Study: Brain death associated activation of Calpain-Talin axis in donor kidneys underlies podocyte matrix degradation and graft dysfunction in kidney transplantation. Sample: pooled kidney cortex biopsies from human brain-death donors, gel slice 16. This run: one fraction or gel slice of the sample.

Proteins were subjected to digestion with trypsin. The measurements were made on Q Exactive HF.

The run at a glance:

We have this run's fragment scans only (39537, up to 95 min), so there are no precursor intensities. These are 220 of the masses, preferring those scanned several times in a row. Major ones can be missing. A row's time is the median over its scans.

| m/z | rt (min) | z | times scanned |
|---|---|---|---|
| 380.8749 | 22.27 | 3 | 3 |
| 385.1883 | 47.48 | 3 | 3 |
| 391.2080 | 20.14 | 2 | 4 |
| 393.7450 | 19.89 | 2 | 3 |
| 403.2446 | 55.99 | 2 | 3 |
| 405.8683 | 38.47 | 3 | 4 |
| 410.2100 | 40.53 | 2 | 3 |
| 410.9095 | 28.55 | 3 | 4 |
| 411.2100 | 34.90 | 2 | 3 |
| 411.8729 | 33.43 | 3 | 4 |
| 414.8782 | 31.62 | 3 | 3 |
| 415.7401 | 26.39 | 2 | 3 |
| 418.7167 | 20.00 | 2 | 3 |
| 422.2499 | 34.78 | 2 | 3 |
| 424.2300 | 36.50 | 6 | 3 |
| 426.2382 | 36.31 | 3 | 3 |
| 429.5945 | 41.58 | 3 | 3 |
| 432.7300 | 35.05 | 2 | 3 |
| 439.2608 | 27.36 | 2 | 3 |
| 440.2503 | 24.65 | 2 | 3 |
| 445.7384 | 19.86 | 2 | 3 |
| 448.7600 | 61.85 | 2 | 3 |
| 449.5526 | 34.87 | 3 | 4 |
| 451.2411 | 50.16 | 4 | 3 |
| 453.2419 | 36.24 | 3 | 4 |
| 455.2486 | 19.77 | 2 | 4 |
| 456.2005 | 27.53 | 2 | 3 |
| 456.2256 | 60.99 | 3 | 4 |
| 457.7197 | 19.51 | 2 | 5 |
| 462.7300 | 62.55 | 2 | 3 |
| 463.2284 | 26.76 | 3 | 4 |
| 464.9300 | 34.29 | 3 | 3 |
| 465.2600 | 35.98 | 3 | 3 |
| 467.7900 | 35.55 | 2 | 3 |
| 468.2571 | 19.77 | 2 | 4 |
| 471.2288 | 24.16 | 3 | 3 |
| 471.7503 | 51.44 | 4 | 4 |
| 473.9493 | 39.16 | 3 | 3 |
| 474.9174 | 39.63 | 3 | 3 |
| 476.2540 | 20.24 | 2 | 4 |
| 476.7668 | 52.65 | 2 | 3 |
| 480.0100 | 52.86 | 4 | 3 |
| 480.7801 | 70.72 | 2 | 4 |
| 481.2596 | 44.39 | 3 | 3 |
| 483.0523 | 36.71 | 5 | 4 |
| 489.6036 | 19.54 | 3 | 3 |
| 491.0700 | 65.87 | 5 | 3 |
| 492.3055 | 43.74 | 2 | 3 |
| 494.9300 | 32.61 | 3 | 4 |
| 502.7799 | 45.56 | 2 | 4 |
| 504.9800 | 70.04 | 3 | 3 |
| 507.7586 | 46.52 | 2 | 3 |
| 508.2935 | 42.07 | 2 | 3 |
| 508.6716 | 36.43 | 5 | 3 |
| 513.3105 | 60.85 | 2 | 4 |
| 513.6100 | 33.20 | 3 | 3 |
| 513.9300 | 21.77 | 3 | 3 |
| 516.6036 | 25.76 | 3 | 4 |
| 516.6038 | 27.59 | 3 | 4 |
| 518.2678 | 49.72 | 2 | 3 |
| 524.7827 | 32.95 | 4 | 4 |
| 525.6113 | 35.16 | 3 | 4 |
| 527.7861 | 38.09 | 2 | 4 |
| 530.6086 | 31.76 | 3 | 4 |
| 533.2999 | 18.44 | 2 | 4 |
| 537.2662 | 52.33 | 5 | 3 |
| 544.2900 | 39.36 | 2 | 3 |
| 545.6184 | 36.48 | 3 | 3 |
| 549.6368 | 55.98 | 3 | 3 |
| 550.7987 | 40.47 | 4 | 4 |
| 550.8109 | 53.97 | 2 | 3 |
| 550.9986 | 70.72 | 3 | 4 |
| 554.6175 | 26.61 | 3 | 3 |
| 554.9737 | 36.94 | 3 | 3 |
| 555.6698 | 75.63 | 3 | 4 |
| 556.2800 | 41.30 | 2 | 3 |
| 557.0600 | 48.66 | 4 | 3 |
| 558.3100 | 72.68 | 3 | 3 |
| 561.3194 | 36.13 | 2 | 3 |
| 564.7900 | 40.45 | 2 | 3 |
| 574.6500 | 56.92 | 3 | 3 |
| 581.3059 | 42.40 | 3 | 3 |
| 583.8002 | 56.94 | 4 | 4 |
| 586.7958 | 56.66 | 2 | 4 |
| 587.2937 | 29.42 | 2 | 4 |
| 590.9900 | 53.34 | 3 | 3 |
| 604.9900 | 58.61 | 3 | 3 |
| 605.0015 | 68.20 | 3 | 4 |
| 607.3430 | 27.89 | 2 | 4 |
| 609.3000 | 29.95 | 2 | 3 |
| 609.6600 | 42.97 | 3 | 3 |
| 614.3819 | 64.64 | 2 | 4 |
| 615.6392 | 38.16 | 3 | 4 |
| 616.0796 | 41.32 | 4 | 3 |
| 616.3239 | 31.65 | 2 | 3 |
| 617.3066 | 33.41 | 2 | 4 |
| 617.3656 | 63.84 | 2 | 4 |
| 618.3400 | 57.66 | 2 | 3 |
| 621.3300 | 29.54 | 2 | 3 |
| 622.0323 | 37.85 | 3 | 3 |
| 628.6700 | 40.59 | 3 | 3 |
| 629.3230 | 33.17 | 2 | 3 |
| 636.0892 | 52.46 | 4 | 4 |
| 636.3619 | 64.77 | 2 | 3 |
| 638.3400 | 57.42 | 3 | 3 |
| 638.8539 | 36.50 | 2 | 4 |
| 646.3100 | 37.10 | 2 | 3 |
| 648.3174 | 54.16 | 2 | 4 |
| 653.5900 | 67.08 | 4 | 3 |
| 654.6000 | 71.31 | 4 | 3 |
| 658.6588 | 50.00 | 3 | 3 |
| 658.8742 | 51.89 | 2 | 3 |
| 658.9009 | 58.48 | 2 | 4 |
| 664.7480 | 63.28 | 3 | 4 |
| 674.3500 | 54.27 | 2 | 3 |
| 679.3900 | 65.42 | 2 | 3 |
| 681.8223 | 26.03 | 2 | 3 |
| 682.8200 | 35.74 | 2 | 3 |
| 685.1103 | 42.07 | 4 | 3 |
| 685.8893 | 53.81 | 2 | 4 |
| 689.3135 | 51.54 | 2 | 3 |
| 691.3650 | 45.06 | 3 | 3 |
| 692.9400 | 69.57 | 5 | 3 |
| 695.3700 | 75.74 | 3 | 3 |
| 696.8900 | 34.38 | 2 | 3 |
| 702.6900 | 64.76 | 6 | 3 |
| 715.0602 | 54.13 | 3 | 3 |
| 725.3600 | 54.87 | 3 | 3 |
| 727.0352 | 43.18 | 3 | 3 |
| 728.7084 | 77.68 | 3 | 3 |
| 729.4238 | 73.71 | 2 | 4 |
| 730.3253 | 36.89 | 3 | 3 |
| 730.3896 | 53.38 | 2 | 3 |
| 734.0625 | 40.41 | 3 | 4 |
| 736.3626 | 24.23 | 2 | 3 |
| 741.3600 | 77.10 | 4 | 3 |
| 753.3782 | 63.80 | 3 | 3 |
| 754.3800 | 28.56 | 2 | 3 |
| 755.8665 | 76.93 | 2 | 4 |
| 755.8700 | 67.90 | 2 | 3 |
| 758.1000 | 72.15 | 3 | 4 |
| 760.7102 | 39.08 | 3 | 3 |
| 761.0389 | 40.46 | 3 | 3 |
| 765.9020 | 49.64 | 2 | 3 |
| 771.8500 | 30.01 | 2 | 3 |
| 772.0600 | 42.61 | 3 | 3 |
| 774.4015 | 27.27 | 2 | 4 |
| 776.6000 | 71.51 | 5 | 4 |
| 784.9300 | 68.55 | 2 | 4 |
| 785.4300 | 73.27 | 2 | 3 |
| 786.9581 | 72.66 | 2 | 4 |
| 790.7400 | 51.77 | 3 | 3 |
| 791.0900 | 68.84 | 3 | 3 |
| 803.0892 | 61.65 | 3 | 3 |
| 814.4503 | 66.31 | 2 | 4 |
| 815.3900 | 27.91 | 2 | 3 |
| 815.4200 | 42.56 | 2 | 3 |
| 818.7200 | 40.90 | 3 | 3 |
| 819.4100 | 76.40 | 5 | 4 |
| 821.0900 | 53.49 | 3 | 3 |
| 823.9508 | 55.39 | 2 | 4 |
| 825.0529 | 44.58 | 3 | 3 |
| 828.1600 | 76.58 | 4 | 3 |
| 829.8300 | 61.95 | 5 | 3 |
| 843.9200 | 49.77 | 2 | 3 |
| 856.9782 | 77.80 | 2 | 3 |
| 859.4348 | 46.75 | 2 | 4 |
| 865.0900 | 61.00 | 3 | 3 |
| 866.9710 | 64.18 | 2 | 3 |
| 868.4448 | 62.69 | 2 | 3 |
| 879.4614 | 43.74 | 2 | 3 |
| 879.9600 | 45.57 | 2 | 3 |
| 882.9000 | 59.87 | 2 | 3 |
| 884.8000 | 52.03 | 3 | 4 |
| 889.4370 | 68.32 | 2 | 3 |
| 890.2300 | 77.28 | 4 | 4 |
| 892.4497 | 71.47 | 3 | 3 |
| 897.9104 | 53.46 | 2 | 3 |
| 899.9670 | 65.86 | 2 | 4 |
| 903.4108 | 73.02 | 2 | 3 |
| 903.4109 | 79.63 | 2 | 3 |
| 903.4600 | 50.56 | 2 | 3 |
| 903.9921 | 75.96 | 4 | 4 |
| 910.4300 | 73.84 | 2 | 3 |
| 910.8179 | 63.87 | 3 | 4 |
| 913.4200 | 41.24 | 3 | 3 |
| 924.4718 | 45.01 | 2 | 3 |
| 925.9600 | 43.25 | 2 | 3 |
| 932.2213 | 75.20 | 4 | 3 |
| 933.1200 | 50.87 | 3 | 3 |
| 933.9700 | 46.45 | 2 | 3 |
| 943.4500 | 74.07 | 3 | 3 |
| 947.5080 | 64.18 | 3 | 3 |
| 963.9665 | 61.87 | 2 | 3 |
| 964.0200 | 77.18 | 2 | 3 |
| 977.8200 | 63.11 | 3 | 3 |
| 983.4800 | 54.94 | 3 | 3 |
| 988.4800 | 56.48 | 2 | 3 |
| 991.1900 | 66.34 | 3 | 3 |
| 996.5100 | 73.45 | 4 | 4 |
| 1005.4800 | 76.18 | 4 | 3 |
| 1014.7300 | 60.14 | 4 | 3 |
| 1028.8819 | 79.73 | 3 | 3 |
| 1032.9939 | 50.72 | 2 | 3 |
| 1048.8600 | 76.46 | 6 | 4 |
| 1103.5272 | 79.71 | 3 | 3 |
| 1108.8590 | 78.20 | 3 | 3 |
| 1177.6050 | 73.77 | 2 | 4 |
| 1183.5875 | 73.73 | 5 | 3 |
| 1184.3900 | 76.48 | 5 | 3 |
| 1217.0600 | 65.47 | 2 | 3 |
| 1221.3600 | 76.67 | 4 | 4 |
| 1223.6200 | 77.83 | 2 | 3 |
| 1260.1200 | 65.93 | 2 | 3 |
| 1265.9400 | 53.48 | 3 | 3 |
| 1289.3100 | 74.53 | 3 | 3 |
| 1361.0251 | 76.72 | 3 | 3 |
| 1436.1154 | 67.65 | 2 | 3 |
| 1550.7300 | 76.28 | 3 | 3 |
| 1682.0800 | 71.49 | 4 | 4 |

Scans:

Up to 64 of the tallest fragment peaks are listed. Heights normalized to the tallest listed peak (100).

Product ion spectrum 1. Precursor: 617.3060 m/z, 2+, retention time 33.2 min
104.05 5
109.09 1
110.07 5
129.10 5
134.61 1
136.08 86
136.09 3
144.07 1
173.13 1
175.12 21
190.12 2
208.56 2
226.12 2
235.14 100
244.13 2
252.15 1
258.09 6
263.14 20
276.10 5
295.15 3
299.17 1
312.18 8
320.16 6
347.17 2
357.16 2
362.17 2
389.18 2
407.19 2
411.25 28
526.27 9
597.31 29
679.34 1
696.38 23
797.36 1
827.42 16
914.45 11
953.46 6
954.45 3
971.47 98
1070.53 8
Fragment ions: 175.12 -> y(1) +R, 312.18 -> y(2) +H, 411.25 -> y(3) +V, 526.27 -> y(4) +D, 597.31 -> y(5) +A, 696.38 -> y(6) +V, 827.42 -> y(7) +M, 914.45 -> y(8) +S, 971.47 -> y(9) +G, 1070.53 -> y(10) +V, 263.14 -> b(2) +YV, 320.16 -> b(3) +G, 407.19 -> b(4) +S, 295.15 -> y(2)-NH3, 953.46 -> y(9)-H2O, 954.45 -> y(9)-NH3, 235.14 -> a(2), 226.12 -> VGS-H2O internal, 244.13 -> VGS internal, 258.09 -> GSM-H2O internal, 276.10 -> GSM internal, 104.05 -> imm. M, 110.07 -> imm. H, 136.08 -> imm. Y
Candidates, best first: {"YVGSMVADVHR": "confident, 99%"}
Source protein: Fructose-1,6-bisphosphatase 1 (FBP1, P09467) (or a close relative)

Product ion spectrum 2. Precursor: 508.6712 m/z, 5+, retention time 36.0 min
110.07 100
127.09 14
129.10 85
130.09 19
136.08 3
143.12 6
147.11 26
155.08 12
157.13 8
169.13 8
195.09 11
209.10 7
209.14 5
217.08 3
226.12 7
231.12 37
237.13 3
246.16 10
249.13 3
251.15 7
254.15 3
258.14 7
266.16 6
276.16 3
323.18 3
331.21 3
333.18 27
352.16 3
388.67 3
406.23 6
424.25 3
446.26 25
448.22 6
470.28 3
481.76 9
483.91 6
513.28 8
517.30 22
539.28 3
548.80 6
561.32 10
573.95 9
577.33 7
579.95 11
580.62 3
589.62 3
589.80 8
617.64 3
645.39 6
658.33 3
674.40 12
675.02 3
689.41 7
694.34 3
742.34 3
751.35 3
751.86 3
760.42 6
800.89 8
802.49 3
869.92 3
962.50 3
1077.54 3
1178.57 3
Fragment ions: 147.11 -> y(1) +K, 276.16 -> y(2) +E, 333.18 -> y(3) +G, 446.26 -> y(4) +L, 517.30 -> y(5) +A, 645.39 -> y(6) +K, 760.42 -> y(7) +D, 254.15 -> y(7)^3, 962.50 -> y(9) +TT, 481.76 -> y(9)^2, 1077.54 -> y(10) +D, 539.28 -> y(10)^2, 1178.57 -> y(11) +T, 589.80 -> y(11)^2, 658.33 -> y(12)^2 +H, 751.35 -> y(14)^2 +DA, 800.89 -> y(15)^2 +V, 579.95 -> y(16)^3 +H, 617.64 -> y(17)^3 +L, 266.16 -> b(2) +KH, 323.18 -> b(3) +G, 689.41 -> b(7), 802.49 -> b(8) +L, 470.28 -> b(9)^2 +H, 577.33 -> b(11)^2 +VD, 675.02 -> b(19)^3, 129.10 -> y(1)-H2O, 130.09 -> y(1)-NH3, 258.14 -> y(2)-H2O, 742.34 -> y(14)-H2O^2, 249.13 -> b(2)-NH3, 251.15 -> b(5)-H2O^2, 127.09 -> GP-CO internal, 155.08 -> GP internal, 195.09 -> HG internal, 209.10 -> AH internal, 209.14 -> HV-CO internal, 217.08 -> TD internal, 237.13 -> HV internal, 352.16 -> HVD internal, 110.07 -> imm. H
Candidates, best first: {"KHGPVGLLHVDAHTDTTDKALGEK": "confident, 99%"}
Source protein: Guanidino acid hydrolase, mitochondrial (AGMAT, Q9BSE5)

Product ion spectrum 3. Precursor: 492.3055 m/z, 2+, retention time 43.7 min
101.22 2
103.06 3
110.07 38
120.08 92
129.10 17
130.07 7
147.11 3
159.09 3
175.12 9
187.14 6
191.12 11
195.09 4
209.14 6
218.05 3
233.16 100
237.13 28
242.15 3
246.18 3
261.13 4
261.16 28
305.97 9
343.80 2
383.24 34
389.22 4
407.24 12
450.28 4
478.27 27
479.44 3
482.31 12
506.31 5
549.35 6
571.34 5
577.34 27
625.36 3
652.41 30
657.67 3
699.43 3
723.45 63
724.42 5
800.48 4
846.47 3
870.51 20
Fragment ions: 147.11 -> y(1) +K, 246.18 -> y(2) +V, 383.24 -> y(3) +H, 482.31 -> y(4) +V, 652.41 -> y(6) +GL, 723.45 -> y(7) +A, 870.51 -> y(8) +F, 261.16 -> b(2) +LF, 389.22 -> b(4) +AG, 129.10 -> y(1)-H2O, 233.16 -> a(2), 209.14 -> VH-CO internal, 237.13 -> VH internal, 242.15 -> AGL internal, 407.24 -> GLVH internal, 110.07 -> imm. H, 120.08 -> imm. F
Candidates, best first: {"LFAGLVHVK": "confident, 99%"}
Source protein: Lambda-crystallin homolog (CRYL1, Q9Y2S2)

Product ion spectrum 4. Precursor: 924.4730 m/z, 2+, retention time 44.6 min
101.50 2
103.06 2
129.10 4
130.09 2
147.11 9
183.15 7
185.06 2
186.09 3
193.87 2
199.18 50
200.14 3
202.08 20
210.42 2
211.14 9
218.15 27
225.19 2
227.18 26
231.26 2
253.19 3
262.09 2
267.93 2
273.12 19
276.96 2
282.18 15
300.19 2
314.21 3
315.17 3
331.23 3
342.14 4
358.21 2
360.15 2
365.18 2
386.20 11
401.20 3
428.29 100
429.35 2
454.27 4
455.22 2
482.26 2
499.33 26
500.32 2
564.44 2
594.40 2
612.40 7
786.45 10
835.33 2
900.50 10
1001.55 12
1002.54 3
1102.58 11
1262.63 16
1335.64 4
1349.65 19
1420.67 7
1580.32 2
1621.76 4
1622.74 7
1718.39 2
Fragment ions: 147.11 -> y(1) +K, 218.15 -> y(2) +A, 331.23 -> y(3) +L, 428.29 -> y(4) +P, 499.33 -> y(5) +A, 612.40 -> y(6) +L, 786.45 -> y(7) +C(+71.04), 900.50 -> y(8) +N, 1001.55 -> y(9) +T, 1102.58 -> y(10) +T, 1262.63 -> y(11) +C(+57.02), 1349.65 -> y(12) +S, 1621.76 -> y(15) +SNA, 227.18 -> b(2) +II, 314.21 -> b(3) +S, 1420.67 -> b(13), 129.10 -> y(1)-H2O, 130.09 -> y(1)-NH3, 200.14 -> y(2)-H2O, 482.26 -> b(5)-NH3, 199.18 -> a(2), 183.15 -> PL-CO internal, 186.09 -> NA internal, 202.08 -> SN internal, 211.14 -> PL internal, 262.09 -> C(+57.02)T internal, 273.12 -> SNA internal, 282.18 -> LAP internal, 315.17 -> ISN internal, 360.15 -> SNAS internal, 386.20 -> ISNA internal
Candidates, best first: {"IISNASC(+57.02)TTNC(+71.04)LAPLAK": "probable, 90%"}
Source protein: Glyceraldehyde-3-phosphate dehydrogenase (GAPDH, P04406)

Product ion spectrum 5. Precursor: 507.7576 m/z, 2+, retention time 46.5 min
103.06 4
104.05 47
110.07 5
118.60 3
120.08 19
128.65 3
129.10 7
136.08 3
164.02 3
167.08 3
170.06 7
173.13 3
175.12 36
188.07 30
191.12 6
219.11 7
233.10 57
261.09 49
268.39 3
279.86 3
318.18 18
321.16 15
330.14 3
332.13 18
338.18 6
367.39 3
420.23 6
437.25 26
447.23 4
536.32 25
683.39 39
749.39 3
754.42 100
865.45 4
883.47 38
Fragment ions: 175.12 -> y(1) +R, 338.18 -> y(2) +Y, 437.25 -> y(3) +V, 536.32 -> y(4) +V, 683.39 -> y(5) +F, 754.42 -> y(6) +A, 883.47 -> y(7) +E, 261.09 -> b(2) +ME, 332.13 -> b(3) +A, 321.16 -> y(2)-NH3, 420.23 -> y(3)-NH3, 233.10 -> a(2), 191.12 -> AF-CO internal, 219.11 -> AF internal, 318.18 -> AFV internal, 104.05 -> imm. M, 120.08 -> imm. F, 136.08 -> imm. Y
Candidates, best first: {"MEAFVVYR": "confident, 99%"}
Source protein: Prostaglandin reductase 1 (PTGR1, Q14914)

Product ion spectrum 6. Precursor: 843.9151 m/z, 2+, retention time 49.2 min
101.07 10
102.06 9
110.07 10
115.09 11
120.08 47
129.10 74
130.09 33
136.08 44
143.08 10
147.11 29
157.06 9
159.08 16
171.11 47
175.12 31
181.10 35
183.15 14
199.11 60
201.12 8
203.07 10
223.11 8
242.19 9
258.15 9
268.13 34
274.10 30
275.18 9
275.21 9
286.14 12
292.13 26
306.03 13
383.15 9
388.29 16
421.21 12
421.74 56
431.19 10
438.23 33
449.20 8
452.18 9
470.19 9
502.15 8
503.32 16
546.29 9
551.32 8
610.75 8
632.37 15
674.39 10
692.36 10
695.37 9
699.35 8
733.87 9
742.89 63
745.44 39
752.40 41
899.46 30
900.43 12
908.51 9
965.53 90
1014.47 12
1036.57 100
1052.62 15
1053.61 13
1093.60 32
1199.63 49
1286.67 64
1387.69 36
Fragment ions: 147.11 -> y(1) +K, 275.21 -> y(2) +K, 388.29 -> y(3) +L, 503.32 -> y(4) +D, 632.37 -> y(5) +E, 745.44 -> y(6) +I, 908.51 -> y(7) +Y, 965.53 -> y(8) +G, 1036.57 -> y(9) +A, 1199.63 -> y(10) +Y, 1286.67 -> y(11) +S, 1387.69 -> y(12) +T, 742.89 -> y(13)^2 +P, 203.07 -> b(2) +SD, 129.10 -> y(1)-H2O, 130.09 -> y(1)-NH3, 733.87 -> y(13)-H2O^2, 383.15 -> b(4)-H2O, 470.19 -> b(5)-H2O, 171.11 -> PT-CO internal, 181.10 -> PT-H2O internal, 199.11 -> PT internal, 242.19 -> LK internal, 268.13 -> PTS-H2O internal, 286.14 -> PTS internal, 292.13 -> YAG internal, 449.20 -> PTSY internal, 102.06 -> imm. E, 136.08 -> imm. Y
Candidates, best first: {"SDPTSYAGYIEDLKK": "confident, 99%"}
Source protein: Sodium/potassium-transporting ATPase subunit beta-3 (ATP1B3, P54709)

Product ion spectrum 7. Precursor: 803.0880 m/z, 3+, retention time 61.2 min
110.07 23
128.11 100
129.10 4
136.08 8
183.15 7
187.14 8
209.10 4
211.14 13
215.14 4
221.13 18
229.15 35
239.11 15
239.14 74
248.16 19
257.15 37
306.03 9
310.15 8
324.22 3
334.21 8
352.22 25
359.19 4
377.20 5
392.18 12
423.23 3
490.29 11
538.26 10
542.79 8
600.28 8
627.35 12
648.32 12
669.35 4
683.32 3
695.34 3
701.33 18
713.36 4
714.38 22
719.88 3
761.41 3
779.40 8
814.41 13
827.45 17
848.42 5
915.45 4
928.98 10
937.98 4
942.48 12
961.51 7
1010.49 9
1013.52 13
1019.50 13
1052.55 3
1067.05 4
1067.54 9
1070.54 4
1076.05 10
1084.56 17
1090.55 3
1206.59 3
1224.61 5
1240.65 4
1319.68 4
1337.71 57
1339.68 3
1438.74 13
Fragment ions: 248.16 -> y(2) +TK, 377.20 -> y(3) +E, 490.29 -> y(4) +I, 627.35 -> y(5) +H, 714.38 -> y(6) +S, 827.45 -> y(7) +L, 942.48 -> y(8) +D, 1013.52 -> y(9) +A, 1084.56 -> y(10) +A, 542.79 -> y(10)^2, 1240.65 -> y(12) +GV, 1337.71 -> y(13) +P, 669.35 -> y(13)^2, 1438.74 -> y(14) +T, 719.88 -> y(14)^2, 937.98 -> y(18)^2, 1019.50 -> y(19)^2 +Y, 1076.05 -> y(20)^2 +L, 257.15 -> b(2) +(+42.01)-LT, 648.32 -> b(5) +LYD, 761.41 -> b(6) +I, 1070.54 -> b(9) +AHT, 1224.61 -> b(11) +PG, 129.10 -> y(1)-H2O, 359.19 -> y(3)-H2O, 1067.54 -> y(10)-NH3, 1319.68 -> y(13)-H2O, 779.40 -> y(15)-H2O^2, 928.98 -> y(18)-H2O^2, 1010.49 -> y(19)-H2O^2, 1067.05 -> y(20)-H2O^2, 239.14 -> b(2)-H2O, 352.22 -> b(3)-H2O, 1052.55 -> b(9)-H2O, 128.11 -> a(1), 229.15 -> a(2), 187.14 -> TL-CO internal, 209.10 -> AH internal, 215.14 -> TL internal, 239.11 -> HT internal, 310.15 -> AHT internal, 392.18 -> LYD internal, 423.23 -> IAHT internal, 110.07 -> imm. H, 136.08 -> imm. Y
Candidates, best first: {"(+42.01)-LTLYDIAHTPGVAADLSHIETK": "probable, 85%", "other": "unlikely, 15%"}
Source protein: Malate dehydrogenase, mitochondrial (MDH2, P40926)

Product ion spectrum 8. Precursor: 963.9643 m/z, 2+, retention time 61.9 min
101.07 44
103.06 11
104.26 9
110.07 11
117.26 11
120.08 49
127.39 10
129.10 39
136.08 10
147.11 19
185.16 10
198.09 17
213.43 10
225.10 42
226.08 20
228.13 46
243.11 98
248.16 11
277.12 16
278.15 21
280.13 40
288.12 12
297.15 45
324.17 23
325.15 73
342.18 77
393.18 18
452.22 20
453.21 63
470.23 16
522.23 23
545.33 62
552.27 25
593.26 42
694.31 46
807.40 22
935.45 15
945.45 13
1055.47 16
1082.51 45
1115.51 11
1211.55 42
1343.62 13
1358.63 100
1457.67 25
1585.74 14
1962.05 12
Fragment ions: 147.11 -> y(1) +K, 278.15 -> y(2) +M, 393.18 -> y(3) +D, 522.23 -> y(4) +E, 593.26 -> y(5) +A, 694.31 -> y(6) +T, 807.40 -> y(7) +L, 935.45 -> y(8) +Q, 1082.51 -> y(9) +F, 1211.55 -> y(10) +E, 1358.63 -> y(11) +F, 1457.67 -> y(12) +V, 1585.74 -> y(13) +Q, 243.11 -> b(2) +QN, 342.18 -> b(3) +V, 470.23 -> b(4) +Q, 129.10 -> y(1)-H2O, 225.10 -> b(2)-H2O, 226.08 -> b(2)-NH3, 324.17 -> b(3)-H2O, 325.15 -> b(3)-NH3, 452.22 -> b(4)-H2O, 453.21 -> b(4)-NH3, 552.27 -> b(5)-NH3, 101.07 -> a(1), 228.13 -> VQ internal, 277.12 -> FE internal, 120.08 -> imm. F
Candidates, best first: {"QNVQVFEFQLTAEDMK": "confident, 99%"}
Source protein: Aldo-keto reductase family 1 member C3 (AKR1C3, P42330)

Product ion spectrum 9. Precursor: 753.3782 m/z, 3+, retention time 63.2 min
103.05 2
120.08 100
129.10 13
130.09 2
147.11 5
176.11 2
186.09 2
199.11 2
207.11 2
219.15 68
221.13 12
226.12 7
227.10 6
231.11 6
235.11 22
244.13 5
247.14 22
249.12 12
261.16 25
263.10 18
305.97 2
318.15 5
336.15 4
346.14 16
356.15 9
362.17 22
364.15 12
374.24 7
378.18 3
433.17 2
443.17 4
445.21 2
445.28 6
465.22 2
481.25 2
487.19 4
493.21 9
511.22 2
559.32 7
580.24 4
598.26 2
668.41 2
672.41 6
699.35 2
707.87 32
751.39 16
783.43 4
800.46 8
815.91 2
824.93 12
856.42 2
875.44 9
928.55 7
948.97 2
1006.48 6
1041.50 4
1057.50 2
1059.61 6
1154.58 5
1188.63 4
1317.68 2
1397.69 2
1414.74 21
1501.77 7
Fragment ions: 147.11 -> y(1) +K, 261.16 -> y(2) +N, 374.24 -> y(3) +L, 445.28 -> y(4) +A, 559.32 -> y(5) +N, 672.41 -> y(6) +L, 800.46 -> y(7) +Q, 928.55 -> y(8) +K, 1059.61 -> y(9) +M, 1188.63 -> y(10) +E, 1317.68 -> y(11) +E, 1414.74 -> y(12) +P, 707.87 -> y(12)^2, 1501.77 -> y(13) +S, 751.39 -> y(13)^2, 824.93 -> y(14)^2 +F, 875.44 -> y(15)^2 +T, 948.97 -> y(16)^2 +F, 1006.48 -> y(17)^2 +D, 247.14 -> b(2) +VF, 362.17 -> b(3) +D, 129.10 -> y(1)-H2O, 130.09 -> y(1)-NH3, 244.13 -> y(2)-NH3, 783.43 -> y(7)-NH3, 1397.69 -> y(12)-NH3, 699.35 -> y(12)-NH3^2, 815.91 -> y(14)-H2O^2, 219.15 -> a(2), 199.11 -> PE-CO internal, 207.11 -> FS-CO internal, 221.13 -> FT-CO internal, 227.10 -> PE internal, 231.11 -> FT-H2O internal, 235.11 -> FS internal, 249.12 -> FT internal, 263.10 -> FD internal, 318.15 -> TFS-H2O internal, 336.15 -> TFS internal, 346.14 -> DFT-H2O internal, 356.15 -> PEE internal, 364.15 -> DFT internal, 443.17 -> SPEE internal, 487.19 -> PEEM internal, 511.22 -> FDFT internal, 120.08 -> imm. F
Candidates, best first: {"VFDFTFSPEEMKQLNALNK": "confident, 99%"}
Source protein: Aldo-keto reductase family 1 member A1 (AKR1A1, P14550)

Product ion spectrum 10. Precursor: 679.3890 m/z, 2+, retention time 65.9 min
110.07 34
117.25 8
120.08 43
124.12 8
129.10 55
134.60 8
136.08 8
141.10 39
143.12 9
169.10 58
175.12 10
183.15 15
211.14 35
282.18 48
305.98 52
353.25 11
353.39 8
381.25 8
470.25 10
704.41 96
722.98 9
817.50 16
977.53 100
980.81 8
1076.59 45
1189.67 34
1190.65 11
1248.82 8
Fragment ions: 175.12 -> y(1) +R, 704.41 -> y(6), 817.50 -> y(7) +L, 977.53 -> y(8) +C(+57.02), 1076.59 -> y(9) +V, 1189.67 -> y(10) +L, 169.10 -> b(2) +AP, 282.18 -> b(3) +L, 381.25 -> b(4) +V, 141.10 -> a(2), 353.25 -> a(4), 183.15 -> PL-CO internal, 211.14 -> PL internal, 470.25 -> PLVC(+57.02) internal, 120.08 -> imm. F
Candidates, best first: {"APLVC(+57.02)LPVFVSR": "confident, 99%"}
Source protein: Ester hydrolase C11orf54 (C11orf54, Q9H0W9)

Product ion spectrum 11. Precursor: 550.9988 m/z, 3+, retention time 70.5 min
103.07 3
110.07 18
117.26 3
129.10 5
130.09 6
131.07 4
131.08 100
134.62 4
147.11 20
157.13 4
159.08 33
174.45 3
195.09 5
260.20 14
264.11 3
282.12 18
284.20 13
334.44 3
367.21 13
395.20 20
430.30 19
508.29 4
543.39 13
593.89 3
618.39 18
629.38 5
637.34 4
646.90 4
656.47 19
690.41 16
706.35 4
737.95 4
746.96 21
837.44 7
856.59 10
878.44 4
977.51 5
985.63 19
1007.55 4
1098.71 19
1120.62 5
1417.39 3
Fragment ions: 147.11 -> y(1) +K, 260.20 -> y(2) +L, 430.30 -> y(4) +GL, 543.39 -> y(5) +L, 656.47 -> y(6) +I, 856.59 -> y(8) +TV, 985.63 -> y(9) +E, 1098.71 -> y(10) +L, 618.39 -> y(11)^2 +H, 646.90 -> y(12)^2 +G, 690.41 -> y(13)^2 +S, 746.96 -> y(14)^2 +L, 159.08 -> b(2) +SA, 129.10 -> y(1)-H2O, 130.09 -> y(1)-NH3, 737.95 -> y(14)-H2O^2, 878.44 -> b(9)-H2O, 977.51 -> b(10)-H2O, 131.08 -> a(2), 195.09 -> GH internal, 264.11 -> SGH-H2O internal, 282.12 -> SGH internal, 284.20 -> ILG internal, 395.20 -> LSGH internal, 110.07 -> imm. H
Candidates, best first: {"SALSGHLETVILGLLK": "confident, 99%"}
Source protein: Annexin A2 (ANXA2, P07355) (or a close relative)

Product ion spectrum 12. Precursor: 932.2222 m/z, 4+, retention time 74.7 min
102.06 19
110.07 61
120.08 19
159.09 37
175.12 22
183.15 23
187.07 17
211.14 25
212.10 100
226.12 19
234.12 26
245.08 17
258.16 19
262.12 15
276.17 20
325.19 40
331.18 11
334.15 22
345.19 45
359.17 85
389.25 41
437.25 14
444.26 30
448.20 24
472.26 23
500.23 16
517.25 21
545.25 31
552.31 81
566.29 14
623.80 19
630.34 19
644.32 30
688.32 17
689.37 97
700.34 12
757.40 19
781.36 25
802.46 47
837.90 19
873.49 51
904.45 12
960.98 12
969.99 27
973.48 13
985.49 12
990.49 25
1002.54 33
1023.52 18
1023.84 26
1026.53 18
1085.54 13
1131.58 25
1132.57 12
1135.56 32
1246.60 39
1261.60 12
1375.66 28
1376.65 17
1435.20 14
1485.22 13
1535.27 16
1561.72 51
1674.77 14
Fragment ions: 175.12 -> y(1) +R, 276.17 -> y(2) +T, 389.25 -> y(3) +L, 552.31 -> y(4) +Y, 689.37 -> y(5) +H, 345.19 -> y(5)^2, 802.46 -> y(6) +L, 873.49 -> y(7) +A, 437.25 -> y(7)^2, 1002.54 -> y(8) +E, 1131.58 -> y(9) +E, 566.29 -> y(9)^2, 1246.60 -> y(10) +D, 623.80 -> y(10)^2, 1375.66 -> y(11) +E, 688.32 -> y(11)^2, 1561.72 -> y(13) +GE, 781.36 -> y(13)^2, 1674.77 -> y(14) +L, 837.90 -> y(14)^2, 973.48 -> y(17)^2 +SAL, 1135.56 -> y(20)^2 +PQV, 1485.22 -> y(26)^2, 990.49 -> y(26)^3, 1023.52 -> y(27)^3 +V, 1085.54 -> y(28)^3 +W, 211.14 -> b(2) +IP, 325.19 -> b(3) +N, 472.26 -> b(4) +F, 757.40 -> b(6) +WV, 969.99 -> b(17)^2, 1026.53 -> b(18)^2 +L, 258.16 -> y(2)-H2O, 960.98 -> b(17)-H2O^2, 183.15 -> a(2), 444.26 -> a(4), 187.07 -> GE internal, 212.10 -> PN internal, 226.12 -> PQ internal, 234.12 -> NF-CO internal, 245.08 -> ED internal, 262.12 -> NF internal, 334.15 -> FW internal, 359.17 -> PNF internal, 448.20 -> NFW internal, 545.25 -> PNFW internal, 644.32 -> PNFWV internal, 102.06 -> imm. E, 110.07 -> imm. H, 120.08 -> imm. F, 159.09 -> imm. W
Candidates, best first: {"IPNFWVTTFVNHPQVSALLGEEDEEALHYLTR": "confident, 99%"}
Source protein: Protein SET (SET, Q01105)

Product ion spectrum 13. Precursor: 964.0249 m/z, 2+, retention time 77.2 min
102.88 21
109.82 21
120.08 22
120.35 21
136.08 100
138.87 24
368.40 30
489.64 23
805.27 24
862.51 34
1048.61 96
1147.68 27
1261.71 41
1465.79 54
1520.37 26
Fragment ions: 862.51 -> y(7), 1048.61 -> y(9) +SV, 1147.68 -> y(10) +V, 1261.71 -> y(11) +N, 1465.79 -> y(13) +GF, 120.08 -> imm. F, 136.08 -> imm. Y
Candidates, best first: {"GLYQGFNVSVQGIIIYR": "probable, 90%"}
Source protein: ADP/ATP translocase 2 (SLC25A5, P05141) (or a close relative)

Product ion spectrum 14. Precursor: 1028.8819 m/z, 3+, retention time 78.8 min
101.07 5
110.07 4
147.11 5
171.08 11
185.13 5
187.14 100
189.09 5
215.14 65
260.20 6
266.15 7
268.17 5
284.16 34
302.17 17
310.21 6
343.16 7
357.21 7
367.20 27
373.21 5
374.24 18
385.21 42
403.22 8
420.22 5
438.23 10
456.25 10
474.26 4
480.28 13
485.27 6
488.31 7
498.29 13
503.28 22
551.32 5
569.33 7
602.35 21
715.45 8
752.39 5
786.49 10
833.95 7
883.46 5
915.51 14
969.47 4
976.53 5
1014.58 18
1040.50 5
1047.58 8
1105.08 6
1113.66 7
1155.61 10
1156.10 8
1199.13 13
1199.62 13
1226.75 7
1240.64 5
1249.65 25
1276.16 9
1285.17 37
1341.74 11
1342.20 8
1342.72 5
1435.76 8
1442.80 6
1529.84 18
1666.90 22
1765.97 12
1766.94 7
Fragment ions: 147.11 -> y(1) +K, 260.20 -> y(2) +L, 374.24 -> y(3) +N, 503.28 -> y(4) +E, 602.35 -> y(5) +V, 915.51 -> y(8) +EAI, 1014.58 -> y(9) +V, 1113.66 -> y(10) +V, 1226.75 -> y(11) +L, 1442.80 -> y(13) +TD, 1529.84 -> y(14) +S, 1666.90 -> y(15) +H, 833.95 -> y(15)^2, 1765.97 -> y(16) +V, 976.53 -> y(18)^2 +SV, 1047.58 -> y(20)^2 +AA, 1105.08 -> y(21)^2 +D, 1155.61 -> y(22)^2 +T, 1199.13 -> y(23)^2 +S, 1249.65 -> y(24)^2 +T, 1285.17 -> y(25)^2 +A, 1435.76 -> y(28)^2 +STI, 215.14 -> b(2) +TL, 302.17 -> b(3) +S, 403.22 -> b(4) +T, 357.21 -> y(3)-NH3, 485.27 -> y(4)-H2O, 1240.64 -> y(24)-H2O^2, 1276.16 -> y(25)-H2O^2, 284.16 -> b(3)-H2O, 385.21 -> b(4)-H2O, 498.29 -> b(5)-H2O, 569.33 -> b(6)-H2O, 187.14 -> a(2), 171.08 -> ST-H2O internal, 185.13 -> IA internal, 189.09 -> ST internal, 343.16 -> VEN internal, 373.21 -> STIA internal, 456.25 -> IVEN internal, 110.07 -> imm. H
Candidates, best first: {"TLSTIATSTDAASVVHSTDLVVEAIVENLK": "confident, 99%"}
Source protein: Hydroxyacyl-coenzyme A dehydrogenase, mitochondrial (HADH, Q16836)

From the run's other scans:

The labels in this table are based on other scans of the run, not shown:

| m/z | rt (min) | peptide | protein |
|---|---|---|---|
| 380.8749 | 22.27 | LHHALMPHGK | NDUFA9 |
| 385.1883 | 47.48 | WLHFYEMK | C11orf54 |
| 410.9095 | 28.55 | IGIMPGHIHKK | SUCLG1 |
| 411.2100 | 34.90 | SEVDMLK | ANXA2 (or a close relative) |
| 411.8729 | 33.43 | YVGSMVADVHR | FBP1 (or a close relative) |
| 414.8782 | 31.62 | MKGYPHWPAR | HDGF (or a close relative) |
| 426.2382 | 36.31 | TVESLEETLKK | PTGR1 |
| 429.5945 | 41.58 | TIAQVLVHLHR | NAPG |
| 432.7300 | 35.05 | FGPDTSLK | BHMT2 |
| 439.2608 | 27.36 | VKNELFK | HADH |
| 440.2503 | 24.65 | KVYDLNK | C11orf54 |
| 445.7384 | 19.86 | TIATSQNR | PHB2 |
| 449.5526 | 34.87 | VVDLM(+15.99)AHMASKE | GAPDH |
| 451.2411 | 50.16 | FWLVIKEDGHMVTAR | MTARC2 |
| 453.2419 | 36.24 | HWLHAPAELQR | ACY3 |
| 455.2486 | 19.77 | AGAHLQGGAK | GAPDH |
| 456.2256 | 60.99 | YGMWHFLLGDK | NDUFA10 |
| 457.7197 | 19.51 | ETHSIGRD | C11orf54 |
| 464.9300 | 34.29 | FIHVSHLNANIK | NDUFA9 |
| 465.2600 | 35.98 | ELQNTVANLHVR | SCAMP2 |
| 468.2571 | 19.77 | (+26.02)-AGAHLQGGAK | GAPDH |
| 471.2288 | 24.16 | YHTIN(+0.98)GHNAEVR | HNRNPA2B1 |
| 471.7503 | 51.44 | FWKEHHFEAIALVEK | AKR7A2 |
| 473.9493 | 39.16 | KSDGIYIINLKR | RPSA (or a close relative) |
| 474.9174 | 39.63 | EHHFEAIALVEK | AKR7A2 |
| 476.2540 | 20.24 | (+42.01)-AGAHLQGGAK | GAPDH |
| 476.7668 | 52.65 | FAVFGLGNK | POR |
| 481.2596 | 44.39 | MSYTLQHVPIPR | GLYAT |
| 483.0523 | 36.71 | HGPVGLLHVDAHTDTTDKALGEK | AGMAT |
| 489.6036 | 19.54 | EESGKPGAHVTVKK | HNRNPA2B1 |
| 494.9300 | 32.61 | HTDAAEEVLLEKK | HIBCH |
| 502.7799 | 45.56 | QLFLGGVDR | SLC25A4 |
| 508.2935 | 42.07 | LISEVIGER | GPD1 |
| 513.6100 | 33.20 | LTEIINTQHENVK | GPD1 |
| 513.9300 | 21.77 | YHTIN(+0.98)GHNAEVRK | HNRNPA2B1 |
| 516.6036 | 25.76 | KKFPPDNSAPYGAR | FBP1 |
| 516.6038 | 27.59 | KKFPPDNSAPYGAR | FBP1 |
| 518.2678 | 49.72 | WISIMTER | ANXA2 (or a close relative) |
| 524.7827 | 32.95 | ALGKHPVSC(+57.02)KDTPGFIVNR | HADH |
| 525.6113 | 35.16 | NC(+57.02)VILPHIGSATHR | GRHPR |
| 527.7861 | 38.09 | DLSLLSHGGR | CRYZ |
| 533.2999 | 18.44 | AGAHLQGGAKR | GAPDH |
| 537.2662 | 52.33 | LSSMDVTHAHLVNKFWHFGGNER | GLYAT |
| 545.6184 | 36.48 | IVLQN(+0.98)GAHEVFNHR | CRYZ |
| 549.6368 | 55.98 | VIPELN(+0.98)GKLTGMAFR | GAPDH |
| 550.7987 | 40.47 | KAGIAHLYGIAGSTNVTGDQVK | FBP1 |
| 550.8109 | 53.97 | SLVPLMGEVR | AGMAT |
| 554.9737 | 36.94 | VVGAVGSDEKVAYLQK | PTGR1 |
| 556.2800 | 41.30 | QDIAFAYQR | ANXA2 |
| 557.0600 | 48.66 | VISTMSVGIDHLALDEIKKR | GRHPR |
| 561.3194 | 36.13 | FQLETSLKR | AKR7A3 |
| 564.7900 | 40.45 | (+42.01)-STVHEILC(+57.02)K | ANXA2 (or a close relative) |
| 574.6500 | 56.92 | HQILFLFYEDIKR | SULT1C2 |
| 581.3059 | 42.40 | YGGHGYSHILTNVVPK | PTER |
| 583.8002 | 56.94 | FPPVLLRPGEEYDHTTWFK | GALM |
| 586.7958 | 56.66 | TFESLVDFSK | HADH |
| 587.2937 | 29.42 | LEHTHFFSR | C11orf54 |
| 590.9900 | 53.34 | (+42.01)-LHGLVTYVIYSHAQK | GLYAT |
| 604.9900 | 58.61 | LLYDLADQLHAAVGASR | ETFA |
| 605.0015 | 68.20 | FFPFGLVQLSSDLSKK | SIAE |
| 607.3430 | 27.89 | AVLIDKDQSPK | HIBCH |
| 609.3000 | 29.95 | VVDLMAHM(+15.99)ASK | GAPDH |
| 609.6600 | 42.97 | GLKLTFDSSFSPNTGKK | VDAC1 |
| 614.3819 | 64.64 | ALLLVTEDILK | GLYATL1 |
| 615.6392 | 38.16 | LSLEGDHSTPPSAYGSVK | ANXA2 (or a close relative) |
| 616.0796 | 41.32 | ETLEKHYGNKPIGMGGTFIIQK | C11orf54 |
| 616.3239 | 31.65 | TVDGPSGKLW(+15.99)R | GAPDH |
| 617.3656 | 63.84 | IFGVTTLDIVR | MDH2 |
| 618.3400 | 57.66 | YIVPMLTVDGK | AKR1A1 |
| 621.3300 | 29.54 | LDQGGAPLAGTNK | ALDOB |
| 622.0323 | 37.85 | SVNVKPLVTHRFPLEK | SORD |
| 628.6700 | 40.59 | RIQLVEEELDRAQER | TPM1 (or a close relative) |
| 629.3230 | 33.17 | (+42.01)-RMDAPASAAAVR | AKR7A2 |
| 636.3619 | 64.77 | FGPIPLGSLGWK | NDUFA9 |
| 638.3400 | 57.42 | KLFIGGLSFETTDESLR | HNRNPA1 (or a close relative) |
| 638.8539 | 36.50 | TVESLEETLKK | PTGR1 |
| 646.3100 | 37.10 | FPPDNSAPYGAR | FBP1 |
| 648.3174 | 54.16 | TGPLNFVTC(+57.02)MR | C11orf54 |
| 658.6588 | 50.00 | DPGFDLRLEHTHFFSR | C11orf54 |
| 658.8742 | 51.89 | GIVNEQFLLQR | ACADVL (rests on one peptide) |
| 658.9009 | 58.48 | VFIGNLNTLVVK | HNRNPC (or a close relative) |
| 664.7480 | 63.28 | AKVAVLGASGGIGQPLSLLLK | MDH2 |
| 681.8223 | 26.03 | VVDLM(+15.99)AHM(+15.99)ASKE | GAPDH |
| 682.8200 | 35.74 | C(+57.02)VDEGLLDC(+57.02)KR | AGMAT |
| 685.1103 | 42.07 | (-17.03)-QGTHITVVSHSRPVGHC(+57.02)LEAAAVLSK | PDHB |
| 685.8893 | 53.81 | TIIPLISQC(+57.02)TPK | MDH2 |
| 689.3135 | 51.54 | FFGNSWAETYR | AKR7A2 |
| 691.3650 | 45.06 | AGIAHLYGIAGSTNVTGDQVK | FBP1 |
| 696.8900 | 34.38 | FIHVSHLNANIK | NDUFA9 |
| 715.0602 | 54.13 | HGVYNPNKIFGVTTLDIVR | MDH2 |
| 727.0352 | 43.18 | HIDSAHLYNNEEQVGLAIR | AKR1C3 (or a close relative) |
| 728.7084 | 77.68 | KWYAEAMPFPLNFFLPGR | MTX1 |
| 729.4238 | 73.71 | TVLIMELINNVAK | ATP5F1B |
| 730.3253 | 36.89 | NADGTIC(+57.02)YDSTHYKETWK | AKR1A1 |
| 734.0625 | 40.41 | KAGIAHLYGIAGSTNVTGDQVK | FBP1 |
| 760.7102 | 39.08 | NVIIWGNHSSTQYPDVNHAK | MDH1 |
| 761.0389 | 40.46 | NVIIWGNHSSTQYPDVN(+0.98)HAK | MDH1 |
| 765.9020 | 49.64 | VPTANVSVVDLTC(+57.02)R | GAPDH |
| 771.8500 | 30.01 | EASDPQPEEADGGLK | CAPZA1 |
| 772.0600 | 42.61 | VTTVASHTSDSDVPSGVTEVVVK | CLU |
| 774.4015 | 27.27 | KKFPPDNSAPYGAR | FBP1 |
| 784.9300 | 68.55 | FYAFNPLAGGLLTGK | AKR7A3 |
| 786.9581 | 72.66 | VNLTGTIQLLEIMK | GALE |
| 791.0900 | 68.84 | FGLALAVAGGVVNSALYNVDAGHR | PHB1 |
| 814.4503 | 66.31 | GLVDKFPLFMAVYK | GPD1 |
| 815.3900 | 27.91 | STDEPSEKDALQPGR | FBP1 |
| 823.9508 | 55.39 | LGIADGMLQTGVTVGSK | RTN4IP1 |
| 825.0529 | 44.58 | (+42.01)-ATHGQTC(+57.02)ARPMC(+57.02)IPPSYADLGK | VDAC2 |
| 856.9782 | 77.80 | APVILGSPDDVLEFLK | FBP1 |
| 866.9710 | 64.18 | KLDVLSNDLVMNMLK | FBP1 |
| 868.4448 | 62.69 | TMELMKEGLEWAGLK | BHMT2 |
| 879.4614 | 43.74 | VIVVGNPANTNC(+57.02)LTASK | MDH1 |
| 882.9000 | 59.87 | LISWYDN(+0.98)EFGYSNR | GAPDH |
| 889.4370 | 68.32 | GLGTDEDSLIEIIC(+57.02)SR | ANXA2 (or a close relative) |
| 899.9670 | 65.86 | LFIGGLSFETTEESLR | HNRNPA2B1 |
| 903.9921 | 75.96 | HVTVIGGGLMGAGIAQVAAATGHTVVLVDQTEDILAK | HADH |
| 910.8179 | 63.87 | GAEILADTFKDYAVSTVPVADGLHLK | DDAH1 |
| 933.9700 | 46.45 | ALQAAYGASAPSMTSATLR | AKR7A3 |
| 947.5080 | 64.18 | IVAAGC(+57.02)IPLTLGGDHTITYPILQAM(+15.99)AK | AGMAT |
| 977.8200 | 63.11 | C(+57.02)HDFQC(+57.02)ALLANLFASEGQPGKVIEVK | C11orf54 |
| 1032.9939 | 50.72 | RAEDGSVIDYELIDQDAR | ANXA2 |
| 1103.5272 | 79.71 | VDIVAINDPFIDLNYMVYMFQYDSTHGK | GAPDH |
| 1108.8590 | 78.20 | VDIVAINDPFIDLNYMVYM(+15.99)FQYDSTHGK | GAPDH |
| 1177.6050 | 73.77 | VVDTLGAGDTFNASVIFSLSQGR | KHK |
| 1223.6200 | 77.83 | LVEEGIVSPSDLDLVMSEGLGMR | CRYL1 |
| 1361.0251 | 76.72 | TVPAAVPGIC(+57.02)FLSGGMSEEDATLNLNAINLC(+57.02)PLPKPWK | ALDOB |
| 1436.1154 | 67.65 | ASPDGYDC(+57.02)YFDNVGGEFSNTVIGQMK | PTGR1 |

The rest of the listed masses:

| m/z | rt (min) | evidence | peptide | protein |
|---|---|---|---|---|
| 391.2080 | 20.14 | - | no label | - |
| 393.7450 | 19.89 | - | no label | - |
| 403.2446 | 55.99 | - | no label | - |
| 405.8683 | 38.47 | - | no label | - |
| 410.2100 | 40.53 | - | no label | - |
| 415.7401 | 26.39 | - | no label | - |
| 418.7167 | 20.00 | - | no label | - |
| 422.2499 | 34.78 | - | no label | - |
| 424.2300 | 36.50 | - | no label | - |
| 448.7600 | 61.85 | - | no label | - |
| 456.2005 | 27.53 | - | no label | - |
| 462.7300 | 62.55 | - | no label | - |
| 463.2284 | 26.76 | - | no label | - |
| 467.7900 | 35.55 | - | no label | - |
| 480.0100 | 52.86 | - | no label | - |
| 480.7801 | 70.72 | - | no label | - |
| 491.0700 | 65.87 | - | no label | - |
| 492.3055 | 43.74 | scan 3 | LFAGLVHVK | CRYL1 |
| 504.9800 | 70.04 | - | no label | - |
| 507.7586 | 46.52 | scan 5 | MEAFVVYR | PTGR1 |
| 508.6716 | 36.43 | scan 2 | KHGPVGLLHVDAHTDTTDKALGEK | AGMAT |
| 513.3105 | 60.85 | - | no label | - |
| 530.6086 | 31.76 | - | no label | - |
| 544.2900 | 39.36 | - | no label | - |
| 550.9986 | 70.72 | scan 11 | SALSGHLETVILGLLK | ANXA2 (or a close relative) |
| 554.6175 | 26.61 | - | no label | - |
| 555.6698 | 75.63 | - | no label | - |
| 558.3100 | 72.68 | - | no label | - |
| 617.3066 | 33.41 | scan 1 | YVGSMVADVHR | FBP1 (or a close relative) |
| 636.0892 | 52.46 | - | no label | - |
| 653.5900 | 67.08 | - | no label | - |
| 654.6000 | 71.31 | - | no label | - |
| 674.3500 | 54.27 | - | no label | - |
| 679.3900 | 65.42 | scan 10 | APLVC(+57.02)LPVFVSR | C11orf54 |
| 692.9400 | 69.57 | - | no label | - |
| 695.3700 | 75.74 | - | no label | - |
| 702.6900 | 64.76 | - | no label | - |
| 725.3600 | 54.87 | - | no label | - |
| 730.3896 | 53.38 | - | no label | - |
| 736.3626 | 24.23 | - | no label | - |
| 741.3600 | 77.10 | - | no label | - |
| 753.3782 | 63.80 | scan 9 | VFDFTFSPEEMKQLNALNK | AKR1A1 |
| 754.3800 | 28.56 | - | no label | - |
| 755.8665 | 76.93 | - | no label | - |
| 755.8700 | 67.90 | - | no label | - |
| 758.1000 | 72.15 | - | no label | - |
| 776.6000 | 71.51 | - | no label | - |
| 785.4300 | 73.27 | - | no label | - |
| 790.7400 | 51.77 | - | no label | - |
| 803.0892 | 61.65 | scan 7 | (+42.01)-LTLYDIAHTPGVAADLSHIETK | MDH2 |
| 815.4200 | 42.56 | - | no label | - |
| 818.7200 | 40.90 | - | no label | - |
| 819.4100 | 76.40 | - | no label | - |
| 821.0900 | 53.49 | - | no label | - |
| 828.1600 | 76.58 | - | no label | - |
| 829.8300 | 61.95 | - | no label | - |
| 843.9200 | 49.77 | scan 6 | SDPTSYAGYIEDLKK | ATP1B3 |
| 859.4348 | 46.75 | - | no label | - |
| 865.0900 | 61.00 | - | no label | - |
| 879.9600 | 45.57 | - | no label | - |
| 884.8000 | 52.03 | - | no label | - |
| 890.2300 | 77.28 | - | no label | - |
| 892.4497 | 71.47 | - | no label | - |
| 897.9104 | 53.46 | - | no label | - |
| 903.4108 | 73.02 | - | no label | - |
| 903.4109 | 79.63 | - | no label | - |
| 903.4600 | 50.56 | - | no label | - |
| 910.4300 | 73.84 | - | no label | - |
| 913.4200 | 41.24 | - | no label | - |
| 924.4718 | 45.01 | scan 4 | IISNASC(+57.02)TTNC(+71.04)LAPLAK | GAPDH |
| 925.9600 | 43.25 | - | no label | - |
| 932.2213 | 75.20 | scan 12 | IPNFWVTTFVNHPQVSALLGEEDEEALHYLTR | SET |
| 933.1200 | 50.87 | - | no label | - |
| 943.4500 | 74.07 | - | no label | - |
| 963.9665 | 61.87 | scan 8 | QNVQVFEFQLTAEDMK | AKR1C3 |
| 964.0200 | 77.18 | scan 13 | GLYQGFNVSVQGIIIYR | SLC25A5 (or a close relative) |
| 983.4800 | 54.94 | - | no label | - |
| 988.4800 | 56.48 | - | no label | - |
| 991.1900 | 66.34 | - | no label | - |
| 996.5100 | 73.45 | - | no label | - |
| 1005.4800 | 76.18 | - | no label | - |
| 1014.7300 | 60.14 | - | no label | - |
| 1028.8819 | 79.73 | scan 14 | TLSTIATSTDAASVVHSTDLVVEAIVENLK | HADH |
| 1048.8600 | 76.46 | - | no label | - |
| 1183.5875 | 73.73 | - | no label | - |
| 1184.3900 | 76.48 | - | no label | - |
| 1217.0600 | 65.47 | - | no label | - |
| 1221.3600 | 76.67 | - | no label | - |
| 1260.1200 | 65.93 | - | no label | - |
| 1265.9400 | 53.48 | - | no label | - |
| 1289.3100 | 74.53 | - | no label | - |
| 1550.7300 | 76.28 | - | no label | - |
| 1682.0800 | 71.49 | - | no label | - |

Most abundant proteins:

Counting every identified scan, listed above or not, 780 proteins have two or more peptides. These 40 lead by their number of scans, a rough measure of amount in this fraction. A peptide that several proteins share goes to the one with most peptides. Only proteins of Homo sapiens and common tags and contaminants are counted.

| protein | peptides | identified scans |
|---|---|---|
| Glyceraldehyde-3-phosphate dehydrogenase (GAPDH, P04406) | 49 | 479 |
| Fructose-1,6-bisphosphatase 1 (FBP1, P09467) | 34 | 152 |
| Annexin A2 (ANXA2, P07355) | 40 | 117 |
| Ester hydrolase C11orf54 (C11orf54, Q9H0W9) | 27 | 116 |
| Quinone oxidoreductase (CRYZ, Q08257) | 30 | 115 |
| 3-hydroxyisobutyryl-CoA hydrolase, mitochondrial (HIBCH, Q6NVY1) | 43 | 113 |
| Glycerol-3-phosphate dehydrogenase [NAD(+)], cytoplasmic (GPD1, P21695) | 29 | 113 |
| Malate dehydrogenase, mitochondrial (MDH2, P40926) | 31 | 110 |
| Aldo-keto reductase family 1 member A1 (AKR1A1, P14550) | 29 | 106 |
| Hydroxyacyl-coenzyme A dehydrogenase, mitochondrial (HADH, Q16836) | 30 | 101 |
| Heterogeneous nuclear ribonucleoproteins A2/B1 (HNRNPA2B1, P22626) | 29 | 88 |
| Guanidino acid hydrolase, mitochondrial (AGMAT, Q9BSE5) | 24 | 88 |
| Glycine N-acyltransferase (GLYAT, Q6IB77) | 19 | 86 |
| Fructose-bisphosphate aldolase B (ALDOB, P05062) | 35 | 85 |
| Lambda-crystallin homolog (CRYL1, Q9Y2S2) | 32 | 79 |
| Aldo-keto reductase family 1 member C3 (AKR1C3, P42330) | 30 | 73 |
| Prostaglandin reductase 1 (PTGR1, Q14914) | 28 | 70 |
| L-lactate dehydrogenase B chain (LDHB, P07195) | 25 | 67 |
| Malate dehydrogenase, cytoplasmic (MDH1, P40925) | 29 | 65 |
| Aldo-keto reductase family 7 member A3 (AKR7A3, O95154) | 21 | 63 |
| Tropomyosin alpha-1 chain (TPM1, P09493) | 38 | 62 |
| Heterogeneous nuclear ribonucleoprotein A1 (HNRNPA1, P09651) | 39 | 59 |
| Glyoxylate reductase/hydroxypyruvate reductase (GRHPR, Q9UBQ7) | 24 | 58 |
| Sorbitol dehydrogenase (SORD, Q00796) | 27 | 57 |
| Actin, cytoplasmic 1 (ACTB, P60709) | 32 | 56 |
| Aflatoxin B1 aldehyde reductase member 2 (AKR7A2, O43488) | 20 | 54 |
| Mitochondrial amidoxime reducing component 2 (MTARC2, Q969Z3) | 28 | 53 |
| N(G),N(G)-dimethylarginine dimethylaminohydrolase 1 (DDAH1, O94760) | 23 | 52 |
| Pyruvate dehydrogenase E1 component subunit beta, mitochondrial (PDHB, P11177) | 20 | 52 |
| Annexin A1 (ANXA1, P04083) | 29 | 51 |
| Transaldolase (TALDO1, P37837) | 26 | 50 |
| Succinate--CoA ligase [ADP/GDP-forming] subunit alpha, mitochondrial (SUCLG1, P53597) | 19 | 49 |
| Delta-aminolevulinic acid dehydratase (ALAD, P13716) | 26 | 48 |
| NADH dehydrogenase [ubiquinone] 1 alpha subcomplex subunit 9, mitochondrial (NDUFA9, Q16795) | 25 | 47 |
| Heterogeneous nuclear ribonucleoproteins C1/C2 (HNRNPC, P07910) | 24 | 47 |
| Non-selective voltage-gated ion channel VDAC1 (VDAC1, P21796) | 23 | 44 |
| Albumin (ALB, P02768) | 31 | 43 |
| NADH dehydrogenase [ubiquinone] 1 alpha subcomplex subunit 10, mitochondrial (NDUFA10, O95299) | 25 | 43 |
| L-lactate dehydrogenase A chain (LDHA, P00338) | 25 | 43 |
| Galactose mutarotase (GALM, Q96C23) | 21 | 41 |